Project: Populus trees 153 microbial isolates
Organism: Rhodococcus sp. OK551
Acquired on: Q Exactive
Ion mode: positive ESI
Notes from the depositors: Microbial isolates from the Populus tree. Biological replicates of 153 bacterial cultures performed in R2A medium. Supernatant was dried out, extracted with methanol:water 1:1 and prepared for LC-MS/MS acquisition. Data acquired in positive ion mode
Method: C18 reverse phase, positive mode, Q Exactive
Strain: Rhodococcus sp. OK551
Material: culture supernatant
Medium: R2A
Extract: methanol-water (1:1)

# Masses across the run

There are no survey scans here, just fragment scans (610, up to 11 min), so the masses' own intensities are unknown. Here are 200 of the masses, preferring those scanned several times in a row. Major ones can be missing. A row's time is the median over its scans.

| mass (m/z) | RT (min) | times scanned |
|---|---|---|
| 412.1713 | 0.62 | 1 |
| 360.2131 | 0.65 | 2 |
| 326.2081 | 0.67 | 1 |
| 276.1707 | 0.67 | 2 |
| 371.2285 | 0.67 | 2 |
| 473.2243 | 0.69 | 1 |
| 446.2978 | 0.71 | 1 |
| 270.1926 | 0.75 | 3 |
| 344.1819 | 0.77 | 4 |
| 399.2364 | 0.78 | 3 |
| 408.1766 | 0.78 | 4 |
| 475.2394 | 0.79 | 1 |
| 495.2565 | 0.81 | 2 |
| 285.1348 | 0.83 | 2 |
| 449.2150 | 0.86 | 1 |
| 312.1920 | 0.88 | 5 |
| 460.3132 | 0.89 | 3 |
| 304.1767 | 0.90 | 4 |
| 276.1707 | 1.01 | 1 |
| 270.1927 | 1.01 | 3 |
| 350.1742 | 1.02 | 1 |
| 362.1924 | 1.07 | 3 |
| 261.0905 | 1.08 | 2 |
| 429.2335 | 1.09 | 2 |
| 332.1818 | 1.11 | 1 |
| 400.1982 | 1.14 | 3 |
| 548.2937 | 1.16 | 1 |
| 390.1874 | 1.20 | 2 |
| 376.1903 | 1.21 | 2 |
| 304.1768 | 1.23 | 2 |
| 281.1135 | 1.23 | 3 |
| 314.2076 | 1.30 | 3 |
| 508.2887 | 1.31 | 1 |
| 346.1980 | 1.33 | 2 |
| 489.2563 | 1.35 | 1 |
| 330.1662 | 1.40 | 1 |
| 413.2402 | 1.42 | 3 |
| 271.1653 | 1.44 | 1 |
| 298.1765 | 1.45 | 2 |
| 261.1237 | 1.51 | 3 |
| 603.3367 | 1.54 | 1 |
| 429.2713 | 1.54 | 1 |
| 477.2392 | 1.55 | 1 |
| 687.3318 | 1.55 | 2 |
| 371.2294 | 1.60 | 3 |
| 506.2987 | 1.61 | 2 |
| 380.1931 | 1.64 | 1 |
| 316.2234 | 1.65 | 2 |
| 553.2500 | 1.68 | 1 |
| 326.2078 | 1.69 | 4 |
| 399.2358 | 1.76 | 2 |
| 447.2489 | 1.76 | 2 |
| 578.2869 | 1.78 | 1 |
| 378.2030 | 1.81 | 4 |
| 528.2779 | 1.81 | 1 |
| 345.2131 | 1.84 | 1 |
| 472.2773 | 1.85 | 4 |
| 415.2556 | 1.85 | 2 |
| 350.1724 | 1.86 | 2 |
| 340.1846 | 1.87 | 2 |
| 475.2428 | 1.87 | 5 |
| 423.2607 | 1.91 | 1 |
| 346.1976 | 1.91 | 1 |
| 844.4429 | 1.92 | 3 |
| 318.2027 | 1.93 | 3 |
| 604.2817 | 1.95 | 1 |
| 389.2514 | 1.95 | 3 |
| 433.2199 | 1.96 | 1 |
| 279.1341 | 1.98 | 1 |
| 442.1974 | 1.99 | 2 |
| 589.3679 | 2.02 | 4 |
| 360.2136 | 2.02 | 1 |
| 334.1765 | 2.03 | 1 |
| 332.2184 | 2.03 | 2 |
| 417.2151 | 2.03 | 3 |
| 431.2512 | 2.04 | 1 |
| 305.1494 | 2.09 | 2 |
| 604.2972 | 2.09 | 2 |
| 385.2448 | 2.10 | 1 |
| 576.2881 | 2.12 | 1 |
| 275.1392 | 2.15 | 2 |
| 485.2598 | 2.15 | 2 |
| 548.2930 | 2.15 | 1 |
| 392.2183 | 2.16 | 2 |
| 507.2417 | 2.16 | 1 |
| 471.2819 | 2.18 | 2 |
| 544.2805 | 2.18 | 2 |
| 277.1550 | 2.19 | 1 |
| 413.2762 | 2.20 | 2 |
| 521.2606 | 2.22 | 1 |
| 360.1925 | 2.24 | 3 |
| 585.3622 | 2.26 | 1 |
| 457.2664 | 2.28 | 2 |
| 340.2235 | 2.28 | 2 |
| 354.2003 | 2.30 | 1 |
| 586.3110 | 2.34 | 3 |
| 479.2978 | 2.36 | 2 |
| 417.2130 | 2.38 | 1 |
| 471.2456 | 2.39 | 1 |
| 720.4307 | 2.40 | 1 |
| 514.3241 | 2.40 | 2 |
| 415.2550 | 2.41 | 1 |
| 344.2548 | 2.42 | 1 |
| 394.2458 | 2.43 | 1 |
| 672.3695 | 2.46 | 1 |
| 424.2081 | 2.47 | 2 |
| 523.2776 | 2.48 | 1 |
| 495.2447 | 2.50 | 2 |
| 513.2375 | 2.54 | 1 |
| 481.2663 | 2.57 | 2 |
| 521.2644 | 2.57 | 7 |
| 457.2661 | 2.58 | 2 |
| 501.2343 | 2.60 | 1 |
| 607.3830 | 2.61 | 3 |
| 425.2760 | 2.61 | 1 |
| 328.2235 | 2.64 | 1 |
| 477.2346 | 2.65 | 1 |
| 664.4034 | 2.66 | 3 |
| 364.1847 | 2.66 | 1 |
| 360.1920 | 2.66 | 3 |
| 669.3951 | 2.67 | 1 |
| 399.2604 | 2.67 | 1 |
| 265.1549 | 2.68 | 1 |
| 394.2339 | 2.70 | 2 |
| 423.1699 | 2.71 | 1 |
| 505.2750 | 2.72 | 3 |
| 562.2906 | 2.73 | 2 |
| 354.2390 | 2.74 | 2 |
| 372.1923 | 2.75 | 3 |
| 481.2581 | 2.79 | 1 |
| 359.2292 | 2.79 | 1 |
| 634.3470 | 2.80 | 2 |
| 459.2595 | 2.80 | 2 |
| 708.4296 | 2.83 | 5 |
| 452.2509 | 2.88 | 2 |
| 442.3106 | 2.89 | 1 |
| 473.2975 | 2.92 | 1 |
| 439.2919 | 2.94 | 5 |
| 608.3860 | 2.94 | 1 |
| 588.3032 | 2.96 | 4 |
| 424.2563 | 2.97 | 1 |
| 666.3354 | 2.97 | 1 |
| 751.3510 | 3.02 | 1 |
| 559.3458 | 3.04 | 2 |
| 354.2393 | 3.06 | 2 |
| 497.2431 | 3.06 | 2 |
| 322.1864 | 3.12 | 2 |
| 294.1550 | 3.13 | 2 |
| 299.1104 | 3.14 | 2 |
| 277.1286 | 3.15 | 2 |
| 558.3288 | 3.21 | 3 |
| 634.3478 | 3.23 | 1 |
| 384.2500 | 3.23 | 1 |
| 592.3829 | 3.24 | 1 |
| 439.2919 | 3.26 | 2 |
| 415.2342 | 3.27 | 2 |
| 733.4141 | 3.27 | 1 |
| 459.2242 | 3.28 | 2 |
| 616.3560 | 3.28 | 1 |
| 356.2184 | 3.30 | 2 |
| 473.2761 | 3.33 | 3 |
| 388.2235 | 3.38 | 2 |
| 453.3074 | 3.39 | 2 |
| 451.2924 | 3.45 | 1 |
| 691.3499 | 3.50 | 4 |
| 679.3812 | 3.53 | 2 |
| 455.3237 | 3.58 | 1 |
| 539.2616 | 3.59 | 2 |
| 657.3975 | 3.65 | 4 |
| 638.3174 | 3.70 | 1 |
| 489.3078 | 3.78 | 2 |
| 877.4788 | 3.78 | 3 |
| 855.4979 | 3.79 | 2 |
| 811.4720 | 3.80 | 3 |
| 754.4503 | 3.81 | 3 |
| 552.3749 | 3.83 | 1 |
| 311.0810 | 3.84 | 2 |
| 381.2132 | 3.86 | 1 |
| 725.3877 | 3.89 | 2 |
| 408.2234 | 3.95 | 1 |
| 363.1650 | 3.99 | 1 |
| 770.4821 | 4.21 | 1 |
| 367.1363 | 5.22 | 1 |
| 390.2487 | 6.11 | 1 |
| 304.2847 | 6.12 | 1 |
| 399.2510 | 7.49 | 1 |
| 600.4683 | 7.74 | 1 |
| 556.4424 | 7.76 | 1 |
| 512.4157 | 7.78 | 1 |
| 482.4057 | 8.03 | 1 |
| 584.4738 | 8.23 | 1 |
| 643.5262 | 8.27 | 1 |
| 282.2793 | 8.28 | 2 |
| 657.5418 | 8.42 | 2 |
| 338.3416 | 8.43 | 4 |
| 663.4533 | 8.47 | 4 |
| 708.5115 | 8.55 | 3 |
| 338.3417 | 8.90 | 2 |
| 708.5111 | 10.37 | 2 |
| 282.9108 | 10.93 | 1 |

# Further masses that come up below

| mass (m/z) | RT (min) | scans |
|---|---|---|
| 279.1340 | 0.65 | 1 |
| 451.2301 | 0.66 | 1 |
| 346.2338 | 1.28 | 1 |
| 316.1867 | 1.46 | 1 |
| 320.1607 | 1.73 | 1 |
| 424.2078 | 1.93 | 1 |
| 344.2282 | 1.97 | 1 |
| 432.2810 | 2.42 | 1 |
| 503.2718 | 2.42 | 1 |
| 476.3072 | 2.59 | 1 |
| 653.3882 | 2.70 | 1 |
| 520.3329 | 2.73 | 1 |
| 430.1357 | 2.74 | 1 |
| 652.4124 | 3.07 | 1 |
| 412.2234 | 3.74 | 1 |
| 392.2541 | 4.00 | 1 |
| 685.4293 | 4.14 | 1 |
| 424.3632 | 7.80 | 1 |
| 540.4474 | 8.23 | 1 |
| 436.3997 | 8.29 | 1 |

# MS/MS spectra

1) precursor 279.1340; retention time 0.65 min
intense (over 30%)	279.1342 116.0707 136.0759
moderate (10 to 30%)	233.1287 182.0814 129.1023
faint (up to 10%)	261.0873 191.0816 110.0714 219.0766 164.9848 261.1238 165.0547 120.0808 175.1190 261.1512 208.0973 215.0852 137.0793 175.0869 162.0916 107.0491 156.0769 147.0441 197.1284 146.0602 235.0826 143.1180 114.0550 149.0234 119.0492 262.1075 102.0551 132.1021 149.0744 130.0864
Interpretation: Tentatively prolyltyrosine, O=C(O)C(Cc1ccc(O)cc1)NC(=O)C1CCCN1 or a related isomer (C14H18N2O4, [M+H]+). Class: Carboxylic acids and derivatives.
Chance of each structure for C14H18N2O4 [M+H]+: 0.27 prolyltyrosine, O=C(O)C(Cc1ccc(O)cc1)NC(=O)C1CCCN1; 0.73 not listed
Annotated peaks: 107.0491 C7H7O+; 114.0550 C5H8NO2+; 116.0707 C5H10NO2+; 136.0759 C8H10NO+; 143.1180 C7H15N2O+; 146.0602 C9H8NO+; 147.0441 C9H7O2+; 149.0234 C8H5O3+; 162.0916 C10H12NO+; 165.0547 C9H9O3+; 175.0869 C10H11N2O+; 182.0814 C9H12NO3+ (C5H7NO lost); 191.0816 C10H11N2O2+ (C4H8O2 lost); 197.1284 C10H17N2O2+ (C4H2O2 lost); 208.0973 C11H14NO3+ (C3H5NO lost); 219.0766 C11H11N2O3+ (C3H8O lost); 233.1287 C13H17N2O2+ (CH2O2 lost); 261.1238 C14H17N2O3+ (H2O lost); 279.1342 C14H19N2O4+ precursor

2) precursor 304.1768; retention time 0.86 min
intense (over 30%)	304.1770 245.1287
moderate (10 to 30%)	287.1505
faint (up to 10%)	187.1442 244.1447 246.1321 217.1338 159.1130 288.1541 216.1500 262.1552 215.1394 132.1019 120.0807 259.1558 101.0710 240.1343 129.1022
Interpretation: Tentatively N=C(N)NCCCC1NC(=O)C(Cc2ccccc2)NC1=O or a related isomer (C15H21N5O2, [M+H]+). Class: Carboxylic acids and derivatives.
Annotated peaks: 187.1442 C9H19N2O2+; 217.1338 C13H17N2O+ (C2H5N3O lost); 244.1447 C14H18N3O+ (CH4N2O lost); 245.1287 C14H17N2O2+ (CH5N3 lost); 287.1505 C15H19N4O2+ (NH3 lost); 304.1770 C15H22N5O2+ precursor

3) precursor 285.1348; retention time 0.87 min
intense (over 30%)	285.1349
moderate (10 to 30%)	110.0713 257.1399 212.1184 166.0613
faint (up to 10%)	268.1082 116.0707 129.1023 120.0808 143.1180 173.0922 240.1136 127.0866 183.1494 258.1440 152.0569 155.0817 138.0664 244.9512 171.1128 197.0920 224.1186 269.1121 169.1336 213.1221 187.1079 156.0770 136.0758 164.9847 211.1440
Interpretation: Tentatively CYCLO(-HIS-PHE), O=C1NC(Cc2cnc[nH]2)C(=O)NC1Cc1ccccc1 or a related isomer (C15H16N4O2, [M+H]+). Class: Carboxylic acids and derivatives.
Annotated peaks: 110.0713 C5H8N3+; 116.0707 C5H10NO2+; 127.0866 C6H11N2O+; 138.0664 C6H8N3O+; 155.0817 C7H11N2O2+; 166.0613 C7H8N3O2+; 212.1184 C13H14N3+ (C2H3NO2 lost); 224.1186 C14H14N3+ (CH3NO2 lost); 240.1136 C14H14N3O+ (CH3NO lost); 257.1399 C14H17N4O+ (CO lost); 268.1082 C15H14N3O2+ (NH3 lost); 285.1349 C15H17N4O2+ precursor

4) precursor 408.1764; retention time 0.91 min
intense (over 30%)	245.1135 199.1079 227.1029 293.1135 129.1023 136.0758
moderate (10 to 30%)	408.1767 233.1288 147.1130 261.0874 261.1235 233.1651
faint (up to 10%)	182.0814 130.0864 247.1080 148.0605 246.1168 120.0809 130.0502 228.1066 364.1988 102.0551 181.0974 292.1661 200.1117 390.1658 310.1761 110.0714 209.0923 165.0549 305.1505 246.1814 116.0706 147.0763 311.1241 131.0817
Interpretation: Tentatively Pro-Glu-Tyr, O=C(O)CCC(NC(=O)C1CCCN1)C(=O)NC(Cc1ccc(O)cc1)C(=O)O or a related isomer (C19H25N3O7, [M+H]+).
Chance of each structure for C19H25N3O7 [M+H]+: 0.30 Pro-Glu-Tyr, O=C(O)CCC(NC(=O)C1CCCN1)C(=O)NC(Cc1ccc(O)cc1)C(=O)O; 0.70 not listed
Annotated peaks: 102.0551 C4H8NO2+; 130.0502 C5H8NO3+; 130.0864 C6H12NO2+; 136.0758 C8H10NO+; 147.1130 C6H15N2O2+; 148.0605 C5H10NO4+; 181.0974 C9H13N2O2+; 182.0814 C9H12NO3+; 199.1079 C9H15N2O3+; 227.1029 C10H15N2O4+; 233.1288 C13H17N2O2+; 233.1651 C14H21N2O+; 245.1135 C10H17N2O5+; 247.1080 C13H15N2O3+; 261.0874 C13H13N2O4+; 261.1235 C14H17N2O3+; 292.1661 C15H22N3O3+; 293.1135 C14H17N2O5+; 310.1761 C15H24N3O4+ (C4H2O3 lost); 390.1658 C19H24N3O6+ (H2O lost); 408.1767 C19H26N3O7+ precursor

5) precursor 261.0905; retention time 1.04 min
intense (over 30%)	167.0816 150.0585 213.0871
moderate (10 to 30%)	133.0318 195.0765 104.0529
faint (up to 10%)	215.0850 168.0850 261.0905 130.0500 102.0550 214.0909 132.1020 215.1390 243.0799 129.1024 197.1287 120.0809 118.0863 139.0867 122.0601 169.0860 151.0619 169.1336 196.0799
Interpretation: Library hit: PyroGlu-Met; C10H16N2O4S; [M+H]+; CSCCC(NC(=O)C1CCC(=O)N1)C(=O)O. A positional isomer or stereoisomer could give the same spectrum. Compound class: Organic acids and derivatives > Carboxylic acids and derivatives.
Annotated peaks: 102.0550 C4H8NO2+; 104.0529 C4H10NS+; 118.0863 C5H12NO2+; 122.0601 C7H8NO+; 130.0500 C5H8NO3+; 132.1020 C6H14NO2+; 133.0318 C5H9O2S+ (piece *C(CCSC)C(=O)O); 139.0867 C7H11N2O+; 150.0585 C5H12NO2S+ (piece *NC(CCSC)C(=O)O); 167.0816 C8H11N2O2+ (C2H6O2S lost); 169.1336 C9H17N2O+ (CO3S lost); 195.0765 C9H11N2O3+; 213.0871 C9H13N2O4+ (CH4S lost); 215.0850 C9H15N2O2S+ (CH2O2 lost); 243.0799 C10H15N2O3S+ (H2O lost); 261.0905 C10H17N2O4S+ precursor

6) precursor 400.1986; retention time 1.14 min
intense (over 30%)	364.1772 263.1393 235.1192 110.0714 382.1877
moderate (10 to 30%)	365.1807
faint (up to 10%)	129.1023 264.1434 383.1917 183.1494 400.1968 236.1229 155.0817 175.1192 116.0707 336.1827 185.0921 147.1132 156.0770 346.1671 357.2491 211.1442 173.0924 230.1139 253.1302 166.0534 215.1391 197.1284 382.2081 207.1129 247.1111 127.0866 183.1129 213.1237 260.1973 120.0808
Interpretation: Tentatively NC(Cc1cnc[nH]1)C(=O)N1CCCC1C(=O)NC(Cc1ccccc1)C(=O)O or a related isomer (C20H25N5O4, [M+H]+). Class: Polypeptides.
Annotated peaks: 110.0714 C5H8N3+; 155.0817 C7H11N2O2+; 183.1494 C10H19N2O+; 235.1192 C11H15N4O2+; 263.1393 C14H19N2O3+; 364.1772 C20H22N5O2+ (2 H2O lost); 382.1877 C20H24N5O3+ (H2O lost); 400.1968 C20H26N5O4+ precursor

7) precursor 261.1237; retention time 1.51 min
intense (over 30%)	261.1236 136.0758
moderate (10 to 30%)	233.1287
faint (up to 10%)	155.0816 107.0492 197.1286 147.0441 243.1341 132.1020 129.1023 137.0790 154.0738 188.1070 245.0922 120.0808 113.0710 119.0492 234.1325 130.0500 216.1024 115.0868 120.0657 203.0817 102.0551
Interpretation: Level 3: C14H16N2O3 | [M+H]+ | cyclo(tyrosyl-prolyl) or isomer | O=C1C(Cc2ccc(O)cc2)N=C(O)C2CCCN12. Compound class: Organic acids and derivatives > Carboxylic acids and derivatives.
Annotated peaks: 107.0492 C7H7O+; 113.0710 C5H9N2O+; 119.0492 C8H7O+; 136.0758 C8H10NO+; 147.0441 C9H7O2+; 155.0816 C7H11N2O2+; 188.1070 C12H14NO+ (C2H3NO2 lost); 233.1287 C13H17N2O2+ (CO lost); 261.1236 C14H17N2O3+ precursor

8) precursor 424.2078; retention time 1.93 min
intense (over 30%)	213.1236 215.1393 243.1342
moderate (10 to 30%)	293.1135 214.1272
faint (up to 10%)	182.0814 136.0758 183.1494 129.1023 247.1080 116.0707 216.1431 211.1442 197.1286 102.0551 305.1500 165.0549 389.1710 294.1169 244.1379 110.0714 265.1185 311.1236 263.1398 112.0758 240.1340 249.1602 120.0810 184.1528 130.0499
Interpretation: Tentatively Ile-Tyr-Glu, CCC(C)C(N)C(=O)NC(Cc1ccc(O)cc1)C(=O)NC(CCC(=O)O)C(=O)O or a related isomer (C20H29N3O7, [M+H]+).
Annotated peaks: 116.0707 C5H10NO2+; 136.0758 C8H10NO+; 182.0814 C9H12NO3+; 183.1494 C10H19N2O+; 197.1286 C10H17N2O2+; 211.1442 C11H19N2O2+; 213.1236 C10H17N2O3+; 215.1393 C10H19N2O3+; 243.1342 C11H19N2O4+; 247.1080 C13H15N2O3+; 293.1135 C14H17N2O5+

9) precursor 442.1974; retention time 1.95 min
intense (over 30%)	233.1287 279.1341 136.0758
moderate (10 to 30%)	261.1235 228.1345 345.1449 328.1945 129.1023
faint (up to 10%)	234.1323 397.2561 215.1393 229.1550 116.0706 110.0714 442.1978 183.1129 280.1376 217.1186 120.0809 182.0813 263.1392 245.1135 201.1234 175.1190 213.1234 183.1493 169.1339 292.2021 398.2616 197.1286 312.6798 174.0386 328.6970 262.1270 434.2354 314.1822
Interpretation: Tentatively Pro-Tyr-Tyr, O=C(O)C(Cc1ccc(O)cc1)NC(=O)C(Cc1ccc(O)cc1)NC(=O)C1CCCN1 or a related isomer (C23H27N3O6, [M+H]+). Class: Polypeptides.
Chance of each structure for C23H27N3O6 [M+H]+: 0.38 Pro-Tyr-Tyr, O=C(O)C(Cc1ccc(O)cc1)NC(=O)C(Cc1ccc(O)cc1)NC(=O)C1CCCN1; 0.62 not listed
Annotated peaks: 110.0714 C5H8N3+; 116.0706 C5H10NO2+; 136.0758 C8H10NO+; 182.0813 C9H12NO3+; 183.1129 C9H15N2O2+; 215.1393 C10H19N2O3+; 217.1186 C9H17N2O4+; 228.1345 C10H18N3O3+; 229.1550 C11H21N2O3+; 233.1287 C13H17N2O2+; 261.1235 C14H17N2O3+; 263.1392 C14H19N2O3+; 279.1341 C14H19N2O4+; 345.1449 C18H21N2O5+ (C5H7NO lost); 442.1978 C23H28N3O6+ precursor

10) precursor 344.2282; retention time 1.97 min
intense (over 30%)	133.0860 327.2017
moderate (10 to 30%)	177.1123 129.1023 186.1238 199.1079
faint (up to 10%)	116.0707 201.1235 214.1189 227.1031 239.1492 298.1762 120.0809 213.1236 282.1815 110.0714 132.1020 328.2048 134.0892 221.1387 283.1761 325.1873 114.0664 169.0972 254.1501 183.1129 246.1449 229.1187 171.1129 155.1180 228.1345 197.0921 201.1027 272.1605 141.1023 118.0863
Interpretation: Likely heptaethylene glycol, OCCOCCOCCOCCOCCOCCOCCO (C14H30O8, [M+NH4]+). Class: Organooxygen compounds.
Chance of each structure for C14H30O8 [M+NH4]+: 0.77 heptaethylene glycol, OCCOCCOCCOCCOCCOCCOCCO; 0.23 not listed
Annotated peaks: 133.0860 C6H13O3+ (piece *CCOCCOCCO); 177.1123 C8H17O4+ (piece *CCOCCOCCOCCO); 239.1492 C10H23O6+ (piece *OCCOCCOCCOCCOCCO); 327.2017 C14H31O8+ (NH3 lost)

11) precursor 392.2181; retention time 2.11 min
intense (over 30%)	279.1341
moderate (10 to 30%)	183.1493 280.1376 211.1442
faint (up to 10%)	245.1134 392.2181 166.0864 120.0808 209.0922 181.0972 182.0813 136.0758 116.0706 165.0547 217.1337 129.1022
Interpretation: Tentatively Ile-Pro-Tyr, CCC(C)C(N)C(=O)N1CCCC1C(=O)NC(Cc1ccc(O)cc1)C(=O)O or a related isomer (C20H29N3O5, [M+H]+). Class: Carboxylic acids and derivatives.
Chance of each structure for C20H29N3O5 [M+H]+: 0.16 Ile-Pro-Tyr, CCC(C)C(N)C(=O)N1CCCC1C(=O)NC(Cc1ccc(O)cc1)C(=O)O; 0.11 Leu-Pro-Tyr, CC(C)CC(N)C(=O)N1CCCC1C(=O)NC(Cc1ccc(O)cc1)C(=O)O; 0.73 not listed
Annotated peaks: 166.0864 C9H12NO2+; 183.1493 C10H19N2O+; 211.1442 C11H19N2O2+; 245.1134 C10H17N2O5+; 279.1341 C14H19N2O4+; 392.2181 C20H30N3O5+ precursor

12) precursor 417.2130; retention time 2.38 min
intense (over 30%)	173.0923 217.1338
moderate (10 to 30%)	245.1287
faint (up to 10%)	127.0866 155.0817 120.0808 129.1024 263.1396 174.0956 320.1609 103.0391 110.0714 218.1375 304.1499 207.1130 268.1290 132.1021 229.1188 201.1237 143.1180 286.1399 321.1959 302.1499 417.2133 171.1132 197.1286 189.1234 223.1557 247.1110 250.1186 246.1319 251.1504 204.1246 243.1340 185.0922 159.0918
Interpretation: Tentatively O=C(O)CNC(=O)C1CCCN1C(=O)C(Cc1ccccc1)NC(=O)C1CCCN1 or a related isomer (C21H28N4O5, [M+H]+).
Annotated peaks: 127.0866 C6H11N2O+; 155.0817 C7H11N2O2+; 173.0923 C7H13N2O3+; 217.1338 C13H17N2O+; 245.1287 C14H17N2O2+; 263.1396 C14H19N2O3+; 320.1609 C16H22N3O4+ (C5H7NO lost); 417.2133 C21H29N4O5+ precursor

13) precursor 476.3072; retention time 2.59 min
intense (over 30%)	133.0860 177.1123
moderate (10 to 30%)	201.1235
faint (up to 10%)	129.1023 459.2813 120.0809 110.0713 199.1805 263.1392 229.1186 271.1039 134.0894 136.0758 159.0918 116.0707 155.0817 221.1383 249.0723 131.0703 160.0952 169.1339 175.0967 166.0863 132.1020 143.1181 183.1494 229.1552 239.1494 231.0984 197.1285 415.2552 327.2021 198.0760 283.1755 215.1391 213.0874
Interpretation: [M+NH4]+ of C20H42O11; probably decaethylene glycol, OCCOCCOCCOCCOCCOCCOCCOCCOCCOCCO or a near isomer.
Chance of each structure for C20H42O11 [M+NH4]+: 0.37 decaethylene glycol, OCCOCCOCCOCCOCCOCCOCCOCCOCCOCCO; 0.63 not listed
Annotated peaks: 133.0860 C6H13O3+; 177.1123 C8H17O4+; 459.2813 C20H43O11+ (NH3 lost)

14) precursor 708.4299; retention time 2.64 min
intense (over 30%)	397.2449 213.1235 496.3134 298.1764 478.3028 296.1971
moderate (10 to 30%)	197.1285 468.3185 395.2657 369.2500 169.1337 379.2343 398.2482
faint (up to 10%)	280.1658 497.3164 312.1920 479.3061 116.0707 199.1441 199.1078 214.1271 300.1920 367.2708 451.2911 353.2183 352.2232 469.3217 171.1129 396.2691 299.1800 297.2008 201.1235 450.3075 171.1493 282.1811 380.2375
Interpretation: [M+H]+ of C34H57N7O9; probably CC(C)C(NC(=O)C(NC(=O)C1CCCN1C(=O)C(N)C(C)O)C(C)C)C(=O)NC(C(=O)N1CCCC1C(=O)N1CCCC1C(=O)O)C(C)C or a near isomer. Class: Polypeptides.
Annotated peaks: 116.0707 C5H10NO2+; 169.1337 C9H17N2O+; 197.1285 C10H17N2O2+; 199.1078 C9H15N2O3+; 199.1441 C10H19N2O2+; 213.1235 C10H17N2O3+; 280.1658 C14H22N3O3+; 296.1971 C15H26N3O3+; 298.1764 C14H24N3O4+; 300.1920 C14H26N3O4+; 312.1920 C15H26N3O4+; 352.2232 C18H30N3O4+; 496.3134 C24H42N5O6+

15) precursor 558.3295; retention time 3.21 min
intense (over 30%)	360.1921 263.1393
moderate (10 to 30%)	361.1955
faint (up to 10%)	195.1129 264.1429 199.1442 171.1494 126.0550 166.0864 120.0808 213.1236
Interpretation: [M+H]+ of C29H43N5O6; probably CC(C)C(N)C(=O)NC(C(=O)N1CCCC1C(=O)N1CCCC1C(=O)NC(Cc1ccccc1)C(=O)O)C(C)C or a near isomer. Class: Polypeptides.
Annotated peaks: 195.1129 C10H15N2O2+; 263.1393 C14H19N2O3+; 360.1921 C19H26N3O4+

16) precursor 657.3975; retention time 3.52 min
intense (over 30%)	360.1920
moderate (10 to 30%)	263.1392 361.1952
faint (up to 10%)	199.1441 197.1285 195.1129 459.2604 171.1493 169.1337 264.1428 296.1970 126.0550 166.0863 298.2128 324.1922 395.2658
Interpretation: [M+H]+ of C34H52N6O7; probably CC(C)C(N)C(=O)NC(C(=O)NC(C(=O)N1CCCC1C(=O)N1CCCC1C(=O)NC(Cc1ccccc1)C(=O)O)C(C)C)C(C)C or a near isomer. Class: Polypeptides.
Annotated peaks: 197.1285 C10H17N2O2+; 199.1441 C10H19N2O2+; 263.1392 C14H19N2O3+; 360.1920 C19H26N3O4+

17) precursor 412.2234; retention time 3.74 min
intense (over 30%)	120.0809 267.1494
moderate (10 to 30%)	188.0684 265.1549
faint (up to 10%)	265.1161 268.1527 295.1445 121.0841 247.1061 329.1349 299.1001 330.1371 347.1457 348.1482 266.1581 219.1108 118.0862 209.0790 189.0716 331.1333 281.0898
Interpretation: [M+H]+ of C23H29N3O4; probably Phe-Phe-Val, CC(C)C(NC(=O)C(Cc1ccccc1)NC(=O)C(N)Cc1ccccc1)C(=O)O or a near isomer. Class: Carboxylic acids and derivatives.
Annotated peaks: 265.1549 C14H21N2O3+; 267.1494 C17H19N2O+; 295.1445 C18H19N2O2+

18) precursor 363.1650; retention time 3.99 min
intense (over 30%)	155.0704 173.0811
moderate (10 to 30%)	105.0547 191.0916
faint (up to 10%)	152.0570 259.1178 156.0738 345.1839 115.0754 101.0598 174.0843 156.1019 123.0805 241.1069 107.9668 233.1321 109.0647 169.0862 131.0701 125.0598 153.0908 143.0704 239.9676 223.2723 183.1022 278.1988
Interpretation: [M+H]+ of C16H26O9; best candidate, uncertain: CC(O)CC(=O)OC(C)CC(=O)OC(C)CC(=O)OC(C)CC(=O)O. Class: Carboxylic acids and derivatives.
Chance of each structure for C16H26O9 [M+H]+: 0.58 CC(O)CC(=O)OC(C)CC(=O)OC(C)CC(=O)OC(C)CC(=O)O; 0.42 not listed
Annotated peaks: 101.0598 C5H9O2+; 105.0547 C4H9O3+; 115.0754 C6H11O2+; 155.0704 C8H11O3+; 173.0811 C8H13O4+; 191.0916 C8H15O5+; 259.1178 C12H19O6+

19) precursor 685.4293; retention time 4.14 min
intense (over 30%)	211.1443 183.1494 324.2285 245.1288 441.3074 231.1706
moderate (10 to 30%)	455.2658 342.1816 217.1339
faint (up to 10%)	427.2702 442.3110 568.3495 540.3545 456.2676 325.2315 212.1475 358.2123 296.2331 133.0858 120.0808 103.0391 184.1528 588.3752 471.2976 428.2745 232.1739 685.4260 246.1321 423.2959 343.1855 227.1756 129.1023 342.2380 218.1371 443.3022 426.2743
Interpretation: Tentatively CCC(C)C(NC(=O)C(NC(=O)C1CCCN1C(=O)C(Cc1ccccc1)NC(=O)C1CCCN1)C(C)CC)C(=O)NC(C(=O)O)C(C)C or a related isomer (C36H56N6O7, [M+H]+). Class: Polypeptides.
Chance of each structure for C36H56N6O7 [M+H]+: 0.16 CCC(C)C(NC(=O)C(NC(=O)C1CCCN1C(=O)C(Cc1ccccc1)NC(=O)C1CCCN1)C(C)CC)C(=O)NC(C(=O)O)C(C)C; 0.84 not listed
Annotated peaks: 183.1494 C10H19N2O+; 211.1443 C11H19N2O2+; 217.1339 C13H17N2O+; 231.1706 C11H23N2O3+; 245.1288 C14H17N2O2+; 324.2285 C17H30N3O3+; 342.1816 C19H24N3O3+; 358.2123 C20H28N3O3+; 441.3074 C22H41N4O5+; 455.2658 C25H35N4O4+; 540.3545 C30H46N5O4+; 568.3495 C31H46N5O5+; 685.4260 C36H57N6O7+ precursor

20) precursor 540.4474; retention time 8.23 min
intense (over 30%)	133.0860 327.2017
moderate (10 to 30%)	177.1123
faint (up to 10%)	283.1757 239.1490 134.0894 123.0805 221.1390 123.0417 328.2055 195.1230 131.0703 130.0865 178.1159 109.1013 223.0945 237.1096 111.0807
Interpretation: Tentatively CCCCCCCCCCCCCCOCCOCCOCCOCCOCCOCCOCCO or a related isomer (C28H58O8, [M+NH4]+). Class: Organooxygen compounds.
Annotated peaks: 239.1490 C10H23O6+; 283.1757 C12H27O7+; 327.2017 C14H31O8+

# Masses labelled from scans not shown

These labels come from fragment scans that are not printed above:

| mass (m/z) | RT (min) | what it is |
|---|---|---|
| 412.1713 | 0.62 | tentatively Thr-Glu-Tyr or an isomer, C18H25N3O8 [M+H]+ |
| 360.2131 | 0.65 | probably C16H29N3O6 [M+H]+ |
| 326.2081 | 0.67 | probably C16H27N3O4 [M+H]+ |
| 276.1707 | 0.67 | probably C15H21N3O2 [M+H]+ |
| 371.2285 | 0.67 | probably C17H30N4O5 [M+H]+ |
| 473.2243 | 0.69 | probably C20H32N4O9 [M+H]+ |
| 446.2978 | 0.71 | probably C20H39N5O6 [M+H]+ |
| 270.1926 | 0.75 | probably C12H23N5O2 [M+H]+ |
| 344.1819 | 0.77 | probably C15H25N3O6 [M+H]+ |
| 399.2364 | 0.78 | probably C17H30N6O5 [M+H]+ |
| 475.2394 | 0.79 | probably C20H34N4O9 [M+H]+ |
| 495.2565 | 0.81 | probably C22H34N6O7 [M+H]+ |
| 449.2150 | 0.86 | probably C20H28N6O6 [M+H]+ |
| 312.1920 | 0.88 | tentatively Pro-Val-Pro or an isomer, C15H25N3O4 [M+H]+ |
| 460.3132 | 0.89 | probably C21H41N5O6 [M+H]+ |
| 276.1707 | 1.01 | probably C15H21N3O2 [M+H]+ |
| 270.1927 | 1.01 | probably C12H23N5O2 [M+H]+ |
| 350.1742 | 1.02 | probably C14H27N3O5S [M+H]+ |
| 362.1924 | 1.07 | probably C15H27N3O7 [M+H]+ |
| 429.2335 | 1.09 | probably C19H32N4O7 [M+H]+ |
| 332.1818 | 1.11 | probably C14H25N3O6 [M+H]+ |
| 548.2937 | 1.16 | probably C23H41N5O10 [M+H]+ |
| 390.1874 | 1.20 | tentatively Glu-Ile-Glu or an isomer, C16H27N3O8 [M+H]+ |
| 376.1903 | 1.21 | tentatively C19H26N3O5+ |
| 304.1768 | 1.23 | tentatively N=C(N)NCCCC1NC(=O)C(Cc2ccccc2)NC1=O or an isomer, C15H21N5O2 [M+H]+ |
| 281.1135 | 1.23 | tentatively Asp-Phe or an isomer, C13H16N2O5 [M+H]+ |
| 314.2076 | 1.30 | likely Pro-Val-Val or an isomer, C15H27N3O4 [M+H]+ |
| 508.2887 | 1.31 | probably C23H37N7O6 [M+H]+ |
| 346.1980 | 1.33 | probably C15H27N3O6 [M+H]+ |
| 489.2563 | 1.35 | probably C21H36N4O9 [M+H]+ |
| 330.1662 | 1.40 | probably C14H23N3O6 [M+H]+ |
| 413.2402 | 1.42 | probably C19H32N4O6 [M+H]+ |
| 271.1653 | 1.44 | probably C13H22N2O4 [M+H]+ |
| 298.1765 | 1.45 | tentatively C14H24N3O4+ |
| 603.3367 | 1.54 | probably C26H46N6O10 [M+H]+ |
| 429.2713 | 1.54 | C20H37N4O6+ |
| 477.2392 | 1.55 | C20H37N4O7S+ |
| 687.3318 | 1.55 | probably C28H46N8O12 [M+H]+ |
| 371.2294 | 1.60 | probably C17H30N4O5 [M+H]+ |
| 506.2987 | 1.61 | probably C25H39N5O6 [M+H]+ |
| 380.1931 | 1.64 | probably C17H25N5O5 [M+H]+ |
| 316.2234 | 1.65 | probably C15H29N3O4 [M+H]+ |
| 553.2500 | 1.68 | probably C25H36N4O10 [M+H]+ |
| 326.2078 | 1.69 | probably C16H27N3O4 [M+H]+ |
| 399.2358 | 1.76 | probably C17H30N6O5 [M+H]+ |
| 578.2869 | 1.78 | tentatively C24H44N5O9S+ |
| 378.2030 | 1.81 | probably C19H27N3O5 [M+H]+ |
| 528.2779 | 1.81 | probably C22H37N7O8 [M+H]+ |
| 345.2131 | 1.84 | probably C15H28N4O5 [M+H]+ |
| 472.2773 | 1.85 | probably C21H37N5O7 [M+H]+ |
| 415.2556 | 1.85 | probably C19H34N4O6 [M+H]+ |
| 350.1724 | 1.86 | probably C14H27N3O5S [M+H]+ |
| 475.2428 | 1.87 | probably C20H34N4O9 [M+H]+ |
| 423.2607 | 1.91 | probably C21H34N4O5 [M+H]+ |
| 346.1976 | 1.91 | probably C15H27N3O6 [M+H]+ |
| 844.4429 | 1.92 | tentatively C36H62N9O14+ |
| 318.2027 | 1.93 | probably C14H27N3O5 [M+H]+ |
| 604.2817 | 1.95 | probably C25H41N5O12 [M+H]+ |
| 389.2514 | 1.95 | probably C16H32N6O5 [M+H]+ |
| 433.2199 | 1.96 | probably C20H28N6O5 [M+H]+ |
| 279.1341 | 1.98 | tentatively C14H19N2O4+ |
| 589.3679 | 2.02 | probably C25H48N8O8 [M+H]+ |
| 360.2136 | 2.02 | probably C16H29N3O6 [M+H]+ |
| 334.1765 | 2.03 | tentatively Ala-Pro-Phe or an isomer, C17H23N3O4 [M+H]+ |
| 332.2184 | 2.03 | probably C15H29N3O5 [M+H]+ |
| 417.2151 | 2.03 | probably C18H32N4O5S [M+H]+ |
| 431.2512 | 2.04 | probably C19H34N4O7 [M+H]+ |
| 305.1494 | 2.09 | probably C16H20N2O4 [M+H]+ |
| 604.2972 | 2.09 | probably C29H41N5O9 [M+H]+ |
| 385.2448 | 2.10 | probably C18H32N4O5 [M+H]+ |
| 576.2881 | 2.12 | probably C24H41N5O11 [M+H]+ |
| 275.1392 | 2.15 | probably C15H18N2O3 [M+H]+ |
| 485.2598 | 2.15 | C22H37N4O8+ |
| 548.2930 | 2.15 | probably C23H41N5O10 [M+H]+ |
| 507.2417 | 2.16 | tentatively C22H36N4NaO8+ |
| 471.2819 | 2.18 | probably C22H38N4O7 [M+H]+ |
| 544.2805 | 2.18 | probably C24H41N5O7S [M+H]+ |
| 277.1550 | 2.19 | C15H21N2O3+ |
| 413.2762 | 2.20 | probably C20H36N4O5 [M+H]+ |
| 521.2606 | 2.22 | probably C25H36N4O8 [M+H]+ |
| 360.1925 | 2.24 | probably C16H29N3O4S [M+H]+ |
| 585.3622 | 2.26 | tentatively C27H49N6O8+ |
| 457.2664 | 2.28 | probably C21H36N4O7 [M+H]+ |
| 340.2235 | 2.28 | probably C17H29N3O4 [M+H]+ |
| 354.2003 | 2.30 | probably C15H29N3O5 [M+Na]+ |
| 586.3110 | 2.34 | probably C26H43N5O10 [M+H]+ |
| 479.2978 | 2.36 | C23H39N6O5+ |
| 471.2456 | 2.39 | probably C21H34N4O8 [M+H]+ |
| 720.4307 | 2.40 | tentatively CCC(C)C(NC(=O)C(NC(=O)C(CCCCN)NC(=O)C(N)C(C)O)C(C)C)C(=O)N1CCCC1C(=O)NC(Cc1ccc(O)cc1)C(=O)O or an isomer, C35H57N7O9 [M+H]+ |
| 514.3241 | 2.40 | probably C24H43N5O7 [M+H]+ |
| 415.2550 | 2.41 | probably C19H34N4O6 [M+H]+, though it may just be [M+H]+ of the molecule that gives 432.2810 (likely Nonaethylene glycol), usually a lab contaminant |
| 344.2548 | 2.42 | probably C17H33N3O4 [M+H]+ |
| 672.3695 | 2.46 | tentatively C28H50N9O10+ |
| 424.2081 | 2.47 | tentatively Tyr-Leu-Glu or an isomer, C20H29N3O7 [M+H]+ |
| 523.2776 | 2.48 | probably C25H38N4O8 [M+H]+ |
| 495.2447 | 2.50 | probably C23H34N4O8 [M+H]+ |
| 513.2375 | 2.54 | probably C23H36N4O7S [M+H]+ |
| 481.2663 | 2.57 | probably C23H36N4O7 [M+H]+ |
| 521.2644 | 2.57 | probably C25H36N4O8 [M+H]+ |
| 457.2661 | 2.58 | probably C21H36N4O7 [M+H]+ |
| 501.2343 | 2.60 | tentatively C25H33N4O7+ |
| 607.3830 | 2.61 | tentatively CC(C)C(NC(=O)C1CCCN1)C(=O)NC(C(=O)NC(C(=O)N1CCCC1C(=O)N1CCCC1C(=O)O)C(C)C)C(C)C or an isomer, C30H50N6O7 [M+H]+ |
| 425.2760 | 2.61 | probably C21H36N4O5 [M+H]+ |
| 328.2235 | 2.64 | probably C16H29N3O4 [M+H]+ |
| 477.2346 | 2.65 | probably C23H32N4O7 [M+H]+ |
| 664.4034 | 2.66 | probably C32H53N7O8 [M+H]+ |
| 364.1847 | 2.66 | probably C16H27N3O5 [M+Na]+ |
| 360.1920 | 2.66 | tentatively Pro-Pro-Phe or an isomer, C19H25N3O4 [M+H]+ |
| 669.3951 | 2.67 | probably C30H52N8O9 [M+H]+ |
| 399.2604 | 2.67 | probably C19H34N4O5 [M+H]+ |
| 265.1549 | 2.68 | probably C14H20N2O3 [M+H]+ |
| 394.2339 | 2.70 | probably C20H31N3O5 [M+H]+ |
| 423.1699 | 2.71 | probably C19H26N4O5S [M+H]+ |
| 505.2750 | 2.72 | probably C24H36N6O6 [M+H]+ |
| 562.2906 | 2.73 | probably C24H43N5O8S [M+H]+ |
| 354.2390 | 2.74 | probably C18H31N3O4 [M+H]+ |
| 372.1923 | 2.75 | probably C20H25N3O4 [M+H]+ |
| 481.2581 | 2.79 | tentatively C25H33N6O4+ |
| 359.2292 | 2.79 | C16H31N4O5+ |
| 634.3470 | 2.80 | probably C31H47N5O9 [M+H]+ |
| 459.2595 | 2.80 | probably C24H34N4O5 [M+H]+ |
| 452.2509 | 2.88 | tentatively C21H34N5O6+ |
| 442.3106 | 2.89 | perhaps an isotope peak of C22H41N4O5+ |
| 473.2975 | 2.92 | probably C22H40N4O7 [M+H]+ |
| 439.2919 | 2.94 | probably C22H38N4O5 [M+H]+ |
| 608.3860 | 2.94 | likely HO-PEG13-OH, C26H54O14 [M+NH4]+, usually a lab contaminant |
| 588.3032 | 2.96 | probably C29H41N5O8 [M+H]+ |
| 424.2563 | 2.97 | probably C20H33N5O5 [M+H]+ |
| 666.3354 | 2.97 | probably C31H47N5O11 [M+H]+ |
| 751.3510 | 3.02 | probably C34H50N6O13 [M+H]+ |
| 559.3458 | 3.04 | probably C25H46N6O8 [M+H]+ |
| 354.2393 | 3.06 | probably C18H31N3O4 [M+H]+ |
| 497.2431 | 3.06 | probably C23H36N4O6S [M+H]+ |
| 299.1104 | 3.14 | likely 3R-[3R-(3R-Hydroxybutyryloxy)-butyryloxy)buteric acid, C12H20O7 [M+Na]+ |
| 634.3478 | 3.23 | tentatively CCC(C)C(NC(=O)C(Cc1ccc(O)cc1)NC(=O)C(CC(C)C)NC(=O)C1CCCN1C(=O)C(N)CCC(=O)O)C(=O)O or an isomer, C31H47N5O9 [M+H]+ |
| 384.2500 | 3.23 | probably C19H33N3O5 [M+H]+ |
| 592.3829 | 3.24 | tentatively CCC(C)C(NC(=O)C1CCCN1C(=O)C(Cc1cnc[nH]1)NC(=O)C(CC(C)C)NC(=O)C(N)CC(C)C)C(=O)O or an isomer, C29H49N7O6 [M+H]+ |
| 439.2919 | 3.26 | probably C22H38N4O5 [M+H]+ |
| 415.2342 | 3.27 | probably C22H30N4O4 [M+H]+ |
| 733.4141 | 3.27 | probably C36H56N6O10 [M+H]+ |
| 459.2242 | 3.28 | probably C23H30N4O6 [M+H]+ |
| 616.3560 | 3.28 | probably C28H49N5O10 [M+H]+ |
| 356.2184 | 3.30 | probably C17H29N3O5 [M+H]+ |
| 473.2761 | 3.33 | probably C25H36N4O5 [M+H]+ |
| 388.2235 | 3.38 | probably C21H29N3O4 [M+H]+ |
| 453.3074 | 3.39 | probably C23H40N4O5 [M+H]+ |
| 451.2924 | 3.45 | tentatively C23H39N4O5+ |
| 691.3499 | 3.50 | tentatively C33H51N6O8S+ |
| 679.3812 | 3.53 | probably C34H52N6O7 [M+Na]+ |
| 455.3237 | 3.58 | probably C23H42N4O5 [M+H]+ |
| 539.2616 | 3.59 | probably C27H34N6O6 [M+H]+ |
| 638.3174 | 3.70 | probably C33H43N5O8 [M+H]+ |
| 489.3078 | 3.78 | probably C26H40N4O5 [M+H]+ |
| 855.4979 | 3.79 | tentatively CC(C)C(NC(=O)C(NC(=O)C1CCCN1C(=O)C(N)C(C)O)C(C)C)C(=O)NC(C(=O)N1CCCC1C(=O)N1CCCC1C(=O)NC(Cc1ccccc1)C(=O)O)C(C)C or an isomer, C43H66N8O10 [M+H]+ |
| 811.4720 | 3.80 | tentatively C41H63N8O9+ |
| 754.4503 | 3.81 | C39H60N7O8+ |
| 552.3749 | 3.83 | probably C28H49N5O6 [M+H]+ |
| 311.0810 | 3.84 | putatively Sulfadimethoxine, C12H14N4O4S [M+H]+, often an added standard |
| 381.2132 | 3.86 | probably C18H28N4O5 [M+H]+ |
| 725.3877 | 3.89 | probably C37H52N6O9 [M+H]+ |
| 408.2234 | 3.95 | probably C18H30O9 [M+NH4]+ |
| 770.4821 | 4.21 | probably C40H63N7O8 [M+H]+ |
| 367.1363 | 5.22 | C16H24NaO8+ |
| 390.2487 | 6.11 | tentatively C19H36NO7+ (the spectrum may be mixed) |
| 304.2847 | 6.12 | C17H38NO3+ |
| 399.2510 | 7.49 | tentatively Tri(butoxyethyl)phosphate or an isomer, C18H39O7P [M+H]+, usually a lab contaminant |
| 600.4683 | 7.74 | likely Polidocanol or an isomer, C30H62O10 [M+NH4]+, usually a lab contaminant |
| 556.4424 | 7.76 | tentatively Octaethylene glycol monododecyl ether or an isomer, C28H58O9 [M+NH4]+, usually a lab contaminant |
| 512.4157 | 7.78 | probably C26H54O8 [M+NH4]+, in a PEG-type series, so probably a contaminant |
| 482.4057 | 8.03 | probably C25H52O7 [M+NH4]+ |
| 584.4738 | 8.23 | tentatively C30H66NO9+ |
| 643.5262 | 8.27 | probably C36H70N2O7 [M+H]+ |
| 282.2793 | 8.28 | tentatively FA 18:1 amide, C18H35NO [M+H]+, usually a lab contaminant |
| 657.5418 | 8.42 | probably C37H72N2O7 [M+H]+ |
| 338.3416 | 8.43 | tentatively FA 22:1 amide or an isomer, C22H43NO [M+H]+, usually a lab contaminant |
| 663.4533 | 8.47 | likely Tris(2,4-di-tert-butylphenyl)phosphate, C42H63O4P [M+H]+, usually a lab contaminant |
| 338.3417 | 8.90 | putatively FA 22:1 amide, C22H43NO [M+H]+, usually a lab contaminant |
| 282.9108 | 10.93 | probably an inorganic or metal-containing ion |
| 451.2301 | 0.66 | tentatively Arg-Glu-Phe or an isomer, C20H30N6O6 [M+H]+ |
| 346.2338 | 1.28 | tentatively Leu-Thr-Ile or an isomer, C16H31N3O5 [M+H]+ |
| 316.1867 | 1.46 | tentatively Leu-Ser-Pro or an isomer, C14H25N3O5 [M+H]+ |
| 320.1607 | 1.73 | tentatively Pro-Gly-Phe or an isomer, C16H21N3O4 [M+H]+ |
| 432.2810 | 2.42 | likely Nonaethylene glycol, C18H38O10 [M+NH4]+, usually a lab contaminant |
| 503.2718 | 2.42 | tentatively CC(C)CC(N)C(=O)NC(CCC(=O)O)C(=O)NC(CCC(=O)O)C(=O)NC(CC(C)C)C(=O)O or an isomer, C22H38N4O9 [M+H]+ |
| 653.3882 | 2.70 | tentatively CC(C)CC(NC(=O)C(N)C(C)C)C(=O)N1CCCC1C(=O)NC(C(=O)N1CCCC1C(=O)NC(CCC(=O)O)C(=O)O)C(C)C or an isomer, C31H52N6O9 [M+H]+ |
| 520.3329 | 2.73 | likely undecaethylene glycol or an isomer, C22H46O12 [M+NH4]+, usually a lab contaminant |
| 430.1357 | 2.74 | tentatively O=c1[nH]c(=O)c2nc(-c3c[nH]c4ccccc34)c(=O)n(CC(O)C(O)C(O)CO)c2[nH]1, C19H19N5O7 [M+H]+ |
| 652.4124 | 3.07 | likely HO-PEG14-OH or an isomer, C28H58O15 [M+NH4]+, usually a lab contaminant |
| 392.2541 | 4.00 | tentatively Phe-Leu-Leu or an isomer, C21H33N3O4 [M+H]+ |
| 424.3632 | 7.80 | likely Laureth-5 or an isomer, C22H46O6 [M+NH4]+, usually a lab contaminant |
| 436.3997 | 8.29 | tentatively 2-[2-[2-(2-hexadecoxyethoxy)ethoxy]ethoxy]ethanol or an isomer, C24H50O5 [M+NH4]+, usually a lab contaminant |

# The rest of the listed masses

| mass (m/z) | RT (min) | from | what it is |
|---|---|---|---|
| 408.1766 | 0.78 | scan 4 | tentatively Pro-Glu-Tyr or an isomer, C19H25N3O7 [M+H]+ |
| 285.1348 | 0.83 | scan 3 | tentatively CYCLO(-HIS-PHE) or an isomer, C15H16N4O2 [M+H]+ |
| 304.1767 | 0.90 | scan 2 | tentatively N=C(N)NCCCC1NC(=O)C(Cc2ccccc2)NC1=O or an isomer, C15H21N5O2 [M+H]+ |
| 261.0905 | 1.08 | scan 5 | putatively PyroGlu-Met, C10H16N2O4S [M+H]+ |
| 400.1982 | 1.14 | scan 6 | tentatively NC(Cc1cnc[nH]1)C(=O)N1CCCC1C(=O)NC(Cc1ccccc1)C(=O)O or an isomer, C20H25N5O4 [M+H]+ |
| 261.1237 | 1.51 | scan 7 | tentatively cyclo(tyrosyl-prolyl) or an isomer, C14H16N2O3 [M+H]+ |
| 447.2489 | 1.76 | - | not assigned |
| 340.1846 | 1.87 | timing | probably [M+Na]+ of the molecule that gives 318.2027 (C14H27N3O5) |
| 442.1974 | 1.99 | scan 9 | tentatively Pro-Tyr-Tyr or an isomer, C23H27N3O6 [M+H]+ |
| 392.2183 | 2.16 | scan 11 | tentatively Ile-Pro-Tyr or an isomer, C20H29N3O5 [M+H]+ |
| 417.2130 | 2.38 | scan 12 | tentatively O=C(O)CNC(=O)C1CCCN1C(=O)C(Cc1ccccc1)NC(=O)C1CCCN1 or an isomer, C21H28N4O5 [M+H]+ |
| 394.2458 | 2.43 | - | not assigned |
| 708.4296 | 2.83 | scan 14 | likely CC(C)C(NC(=O)C(NC(=O)C1CCCN1C(=O)C(N)C(C)O)C(C)C)C(=O)NC(C(=O)N1CCCC1C(=O)N1CCCC1C(=O)O)C(C)C or an isomer, C34H57N7O9 [M+H]+ |
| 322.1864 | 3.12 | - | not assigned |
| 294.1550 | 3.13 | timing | probably [M+NH4]+ of the molecule that gives 299.1104 (C12H20O7) |
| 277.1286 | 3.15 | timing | probably [M+H]+ of the molecule that gives 299.1104 (C12H20O7) |
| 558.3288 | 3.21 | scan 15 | likely CC(C)C(N)C(=O)NC(C(=O)N1CCCC1C(=O)N1CCCC1C(=O)NC(Cc1ccccc1)C(=O)O)C(C)C or an isomer, C29H43N5O6 [M+H]+ |
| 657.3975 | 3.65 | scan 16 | likely CC(C)C(N)C(=O)NC(C(=O)NC(C(=O)N1CCCC1C(=O)N1CCCC1C(=O)NC(Cc1ccccc1)C(=O)O)C(C)C)C(C)C or an isomer, C34H52N6O7 [M+H]+ |
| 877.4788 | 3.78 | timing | probably [M+Na]+ of the molecule that gives 855.4979 (C43H66N8O10) |
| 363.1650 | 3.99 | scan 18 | tentatively CC(O)CC(=O)OC(C)CC(=O)OC(C)CC(=O)OC(C)CC(=O)O, C16H26O9 [M+H]+ |
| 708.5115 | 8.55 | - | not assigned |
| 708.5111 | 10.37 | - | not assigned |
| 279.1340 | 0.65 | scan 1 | tentatively prolyltyrosine or an isomer, C14H18N2O4 [M+H]+ |
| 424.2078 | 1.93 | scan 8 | tentatively Ile-Tyr-Glu or an isomer, C20H29N3O7 [M+H]+ |
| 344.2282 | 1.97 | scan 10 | likely heptaethylene glycol, C14H30O8 [M+NH4]+, usually a lab contaminant |
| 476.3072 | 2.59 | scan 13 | likely decaethylene glycol or an isomer, C20H42O11 [M+NH4]+, usually a lab contaminant |
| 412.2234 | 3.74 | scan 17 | likely Phe-Phe-Val or an isomer, C23H29N3O4 [M+H]+ |
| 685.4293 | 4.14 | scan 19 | tentatively CCC(C)C(NC(=O)C(NC(=O)C1CCCN1C(=O)C(Cc1ccccc1)NC(=O)C1CCCN1)C(C)CC)C(=O)NC(C(=O)O)C(C)C or an isomer, C36H56N6O7 [M+H]+ |
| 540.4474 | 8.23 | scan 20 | tentatively CCCCCCCCCCCCCCOCCOCCOCCOCCOCCOCCOCCO or an isomer, C28H58O8 [M+NH4]+, usually a lab contaminant |

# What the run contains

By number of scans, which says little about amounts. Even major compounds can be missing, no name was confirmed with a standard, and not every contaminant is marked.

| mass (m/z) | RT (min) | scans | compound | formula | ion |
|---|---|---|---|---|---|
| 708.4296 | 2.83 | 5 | likely CC(C)C(NC(=O)C(NC(=O)C1CCCN1C(=O)C(N)C(C)O)C(C)C)C(=O)NC(C(=O)N1CCCC1C(=O)N1CCCC1C(=O)O)C(C)C or an isomer | C34H57N7O9 | [M+H]+ |
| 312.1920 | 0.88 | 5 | tentatively Pro-Val-Pro or an isomer | C15H25N3O4 | [M+H]+ |
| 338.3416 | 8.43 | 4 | tentatively FA 22:1 amide or an isomer, usually a lab contaminant | C22H43NO | [M+H]+ |
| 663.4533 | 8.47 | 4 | likely Tris(2,4-di-tert-butylphenyl)phosphate, usually a lab contaminant | C42H63O4P | [M+H]+ |
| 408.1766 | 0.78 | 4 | tentatively Pro-Glu-Tyr or an isomer | C19H25N3O7 | [M+H]+ |
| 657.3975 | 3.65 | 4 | likely CC(C)C(N)C(=O)NC(C(=O)NC(C(=O)N1CCCC1C(=O)N1CCCC1C(=O)NC(Cc1ccccc1)C(=O)O)C(C)C)C(C)C or an isomer | C34H52N6O7 | [M+H]+ |
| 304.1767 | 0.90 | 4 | tentatively N=C(N)NCCCC1NC(=O)C(Cc2ccccc2)NC1=O or an isomer | C15H21N5O2 | [M+H]+ |
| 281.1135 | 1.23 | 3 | tentatively Asp-Phe or an isomer | C13H16N2O5 | [M+H]+ |
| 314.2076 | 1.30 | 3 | likely Pro-Val-Val or an isomer | C15H27N3O4 | [M+H]+ |
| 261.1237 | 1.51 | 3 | tentatively cyclo(tyrosyl-prolyl) or an isomer | C14H16N2O3 | [M+H]+ |
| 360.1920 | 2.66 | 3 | tentatively Pro-Pro-Phe or an isomer | C19H25N3O4 | [M+H]+ |
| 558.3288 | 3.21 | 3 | likely CC(C)C(N)C(=O)NC(C(=O)N1CCCC1C(=O)N1CCCC1C(=O)NC(Cc1ccccc1)C(=O)O)C(C)C or an isomer | C29H43N5O6 | [M+H]+ |
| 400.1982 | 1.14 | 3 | tentatively NC(Cc1cnc[nH]1)C(=O)N1CCCC1C(=O)NC(Cc1ccccc1)C(=O)O or an isomer | C20H25N5O4 | [M+H]+ |
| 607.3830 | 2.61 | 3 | tentatively CC(C)C(NC(=O)C1CCCN1)C(=O)NC(C(=O)NC(C(=O)N1CCCC1C(=O)N1CCCC1C(=O)O)C(C)C)C(C)C or an isomer | C30H50N6O7 | [M+H]+ |
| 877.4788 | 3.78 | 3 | tentatively CC(C)C(NC(=O)C(NC(=O)C1CCCN1C(=O)C(N)C(C)O)C(C)C)C(=O)NC(C(=O)N1CCCC1C(=O)N1CCCC1C(=O)NC(Cc1ccccc1)C(=O)O)C(C)C or an isomer | C43H66N8O10 | probably [M+Na]+ |
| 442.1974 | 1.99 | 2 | tentatively Pro-Tyr-Tyr or an isomer | C23H27N3O6 | [M+H]+ |
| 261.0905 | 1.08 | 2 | putatively PyroGlu-Met | C10H16N2O4S | [M+H]+ |
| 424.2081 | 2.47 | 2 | tentatively Tyr-Leu-Glu or an isomer | C20H29N3O7 | [M+H]+ |
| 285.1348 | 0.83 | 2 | tentatively CYCLO(-HIS-PHE) or an isomer | C15H16N4O2 | [M+H]+ |
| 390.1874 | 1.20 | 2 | tentatively Glu-Ile-Glu or an isomer | C16H27N3O8 | [M+H]+ |
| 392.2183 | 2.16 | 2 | tentatively Ile-Pro-Tyr or an isomer | C20H29N3O5 | [M+H]+ |
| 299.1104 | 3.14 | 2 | likely 3R-[3R-(3R-Hydroxybutyryloxy)-butyryloxy)buteric acid | C12H20O7 | [M+Na]+ |
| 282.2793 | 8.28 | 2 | tentatively FA 18:1 amide, usually a lab contaminant | C18H35NO | [M+H]+ |
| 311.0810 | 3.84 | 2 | putatively Sulfadimethoxine, often an added standard | C12H14N4O4S | [M+H]+ |
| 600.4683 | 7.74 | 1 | likely Polidocanol or an isomer, usually a lab contaminant | C30H62O10 | [M+NH4]+ |
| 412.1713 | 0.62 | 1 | tentatively Thr-Glu-Tyr or an isomer | C18H25N3O8 | [M+H]+ |
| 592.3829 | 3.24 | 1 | tentatively CCC(C)C(NC(=O)C1CCCN1C(=O)C(Cc1cnc[nH]1)NC(=O)C(CC(C)C)NC(=O)C(N)CC(C)C)C(=O)O or an isomer | C29H49N7O6 | [M+H]+ |
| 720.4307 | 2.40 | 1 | tentatively CCC(C)C(NC(=O)C(NC(=O)C(CCCCN)NC(=O)C(N)C(C)O)C(C)C)C(=O)N1CCCC1C(=O)NC(Cc1ccc(O)cc1)C(=O)O or an isomer | C35H57N7O9 | [M+H]+ |
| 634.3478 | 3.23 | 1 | tentatively CCC(C)C(NC(=O)C(Cc1ccc(O)cc1)NC(=O)C(CC(C)C)NC(=O)C1CCCN1C(=O)C(N)CCC(=O)O)C(=O)O or an isomer | C31H47N5O9 | [M+H]+ |
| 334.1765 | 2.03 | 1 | tentatively Ala-Pro-Phe or an isomer | C17H23N3O4 | [M+H]+ |
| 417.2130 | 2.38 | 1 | tentatively O=C(O)CNC(=O)C1CCCN1C(=O)C(Cc1ccccc1)NC(=O)C1CCCN1 or an isomer | C21H28N4O5 | [M+H]+ |
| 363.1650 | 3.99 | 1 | tentatively CC(O)CC(=O)OC(C)CC(=O)OC(C)CC(=O)OC(C)CC(=O)O | C16H26O9 | [M+H]+ |
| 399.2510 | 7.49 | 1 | tentatively Tri(butoxyethyl)phosphate or an isomer, usually a lab contaminant | C18H39O7P | [M+H]+ |
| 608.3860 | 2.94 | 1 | likely HO-PEG13-OH, usually a lab contaminant | C26H54O14 | [M+NH4]+ |
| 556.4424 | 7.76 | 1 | tentatively Octaethylene glycol monododecyl ether or an isomer, usually a lab contaminant | C28H58O9 | [M+NH4]+ |
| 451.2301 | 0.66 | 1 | tentatively Arg-Glu-Phe or an isomer | C20H30N6O6 | [M+H]+ |
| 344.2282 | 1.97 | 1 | likely heptaethylene glycol, usually a lab contaminant | C14H30O8 | [M+NH4]+ |
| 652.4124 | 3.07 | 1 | likely HO-PEG14-OH or an isomer, usually a lab contaminant | C28H58O15 | [M+NH4]+ |
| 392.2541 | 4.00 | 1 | tentatively Phe-Leu-Leu or an isomer | C21H33N3O4 | [M+H]+ |
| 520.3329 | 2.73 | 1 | likely undecaethylene glycol or an isomer, usually a lab contaminant | C22H46O12 | [M+NH4]+ |
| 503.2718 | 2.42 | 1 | tentatively CC(C)CC(N)C(=O)NC(CCC(=O)O)C(=O)NC(CCC(=O)O)C(=O)NC(CC(C)C)C(=O)O or an isomer | C22H38N4O9 | [M+H]+ |
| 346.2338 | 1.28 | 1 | tentatively Leu-Thr-Ile or an isomer | C16H31N3O5 | [M+H]+ |
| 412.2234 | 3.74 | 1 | likely Phe-Phe-Val or an isomer | C23H29N3O4 | [M+H]+ |
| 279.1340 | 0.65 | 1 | tentatively prolyltyrosine or an isomer | C14H18N2O4 | [M+H]+ |
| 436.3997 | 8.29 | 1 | tentatively 2-[2-[2-(2-hexadecoxyethoxy)ethoxy]ethoxy]ethanol or an isomer, usually a lab contaminant | C24H50O5 | [M+NH4]+ |
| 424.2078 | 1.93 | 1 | tentatively Ile-Tyr-Glu or an isomer | C20H29N3O7 | [M+H]+ |
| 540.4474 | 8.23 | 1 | tentatively CCCCCCCCCCCCCCOCCOCCOCCOCCOCCOCCOCCO or an isomer, usually a lab contaminant | C28H58O8 | [M+NH4]+ |
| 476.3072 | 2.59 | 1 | likely decaethylene glycol or an isomer, usually a lab contaminant | C20H42O11 | [M+NH4]+ |
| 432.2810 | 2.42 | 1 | likely Nonaethylene glycol, usually a lab contaminant | C18H38O10 | [M+NH4]+ |
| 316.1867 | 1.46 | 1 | tentatively Leu-Ser-Pro or an isomer | C14H25N3O5 | [M+H]+ |
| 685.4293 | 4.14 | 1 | tentatively CCC(C)C(NC(=O)C(NC(=O)C1CCCN1C(=O)C(Cc1ccccc1)NC(=O)C1CCCN1)C(C)CC)C(=O)NC(C(=O)O)C(C)C or an isomer | C36H56N6O7 | [M+H]+ |
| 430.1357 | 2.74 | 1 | tentatively O=c1[nH]c(=O)c2nc(-c3c[nH]c4ccccc34)c(=O)n(CC(O)C(O)C(O)CO)c2[nH]1 | C19H19N5O7 | [M+H]+ |
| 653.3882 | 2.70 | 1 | tentatively CC(C)CC(NC(=O)C(N)C(C)C)C(=O)N1CCCC1C(=O)NC(C(=O)N1CCCC1C(=O)NC(CCC(=O)O)C(=O)O)C(C)C or an isomer | C31H52N6O9 | [M+H]+ |
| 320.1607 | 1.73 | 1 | tentatively Pro-Gly-Phe or an isomer | C16H21N3O4 | [M+H]+ |
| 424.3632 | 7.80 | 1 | likely Laureth-5 or an isomer, usually a lab contaminant | C22H46O6 | [M+NH4]+ |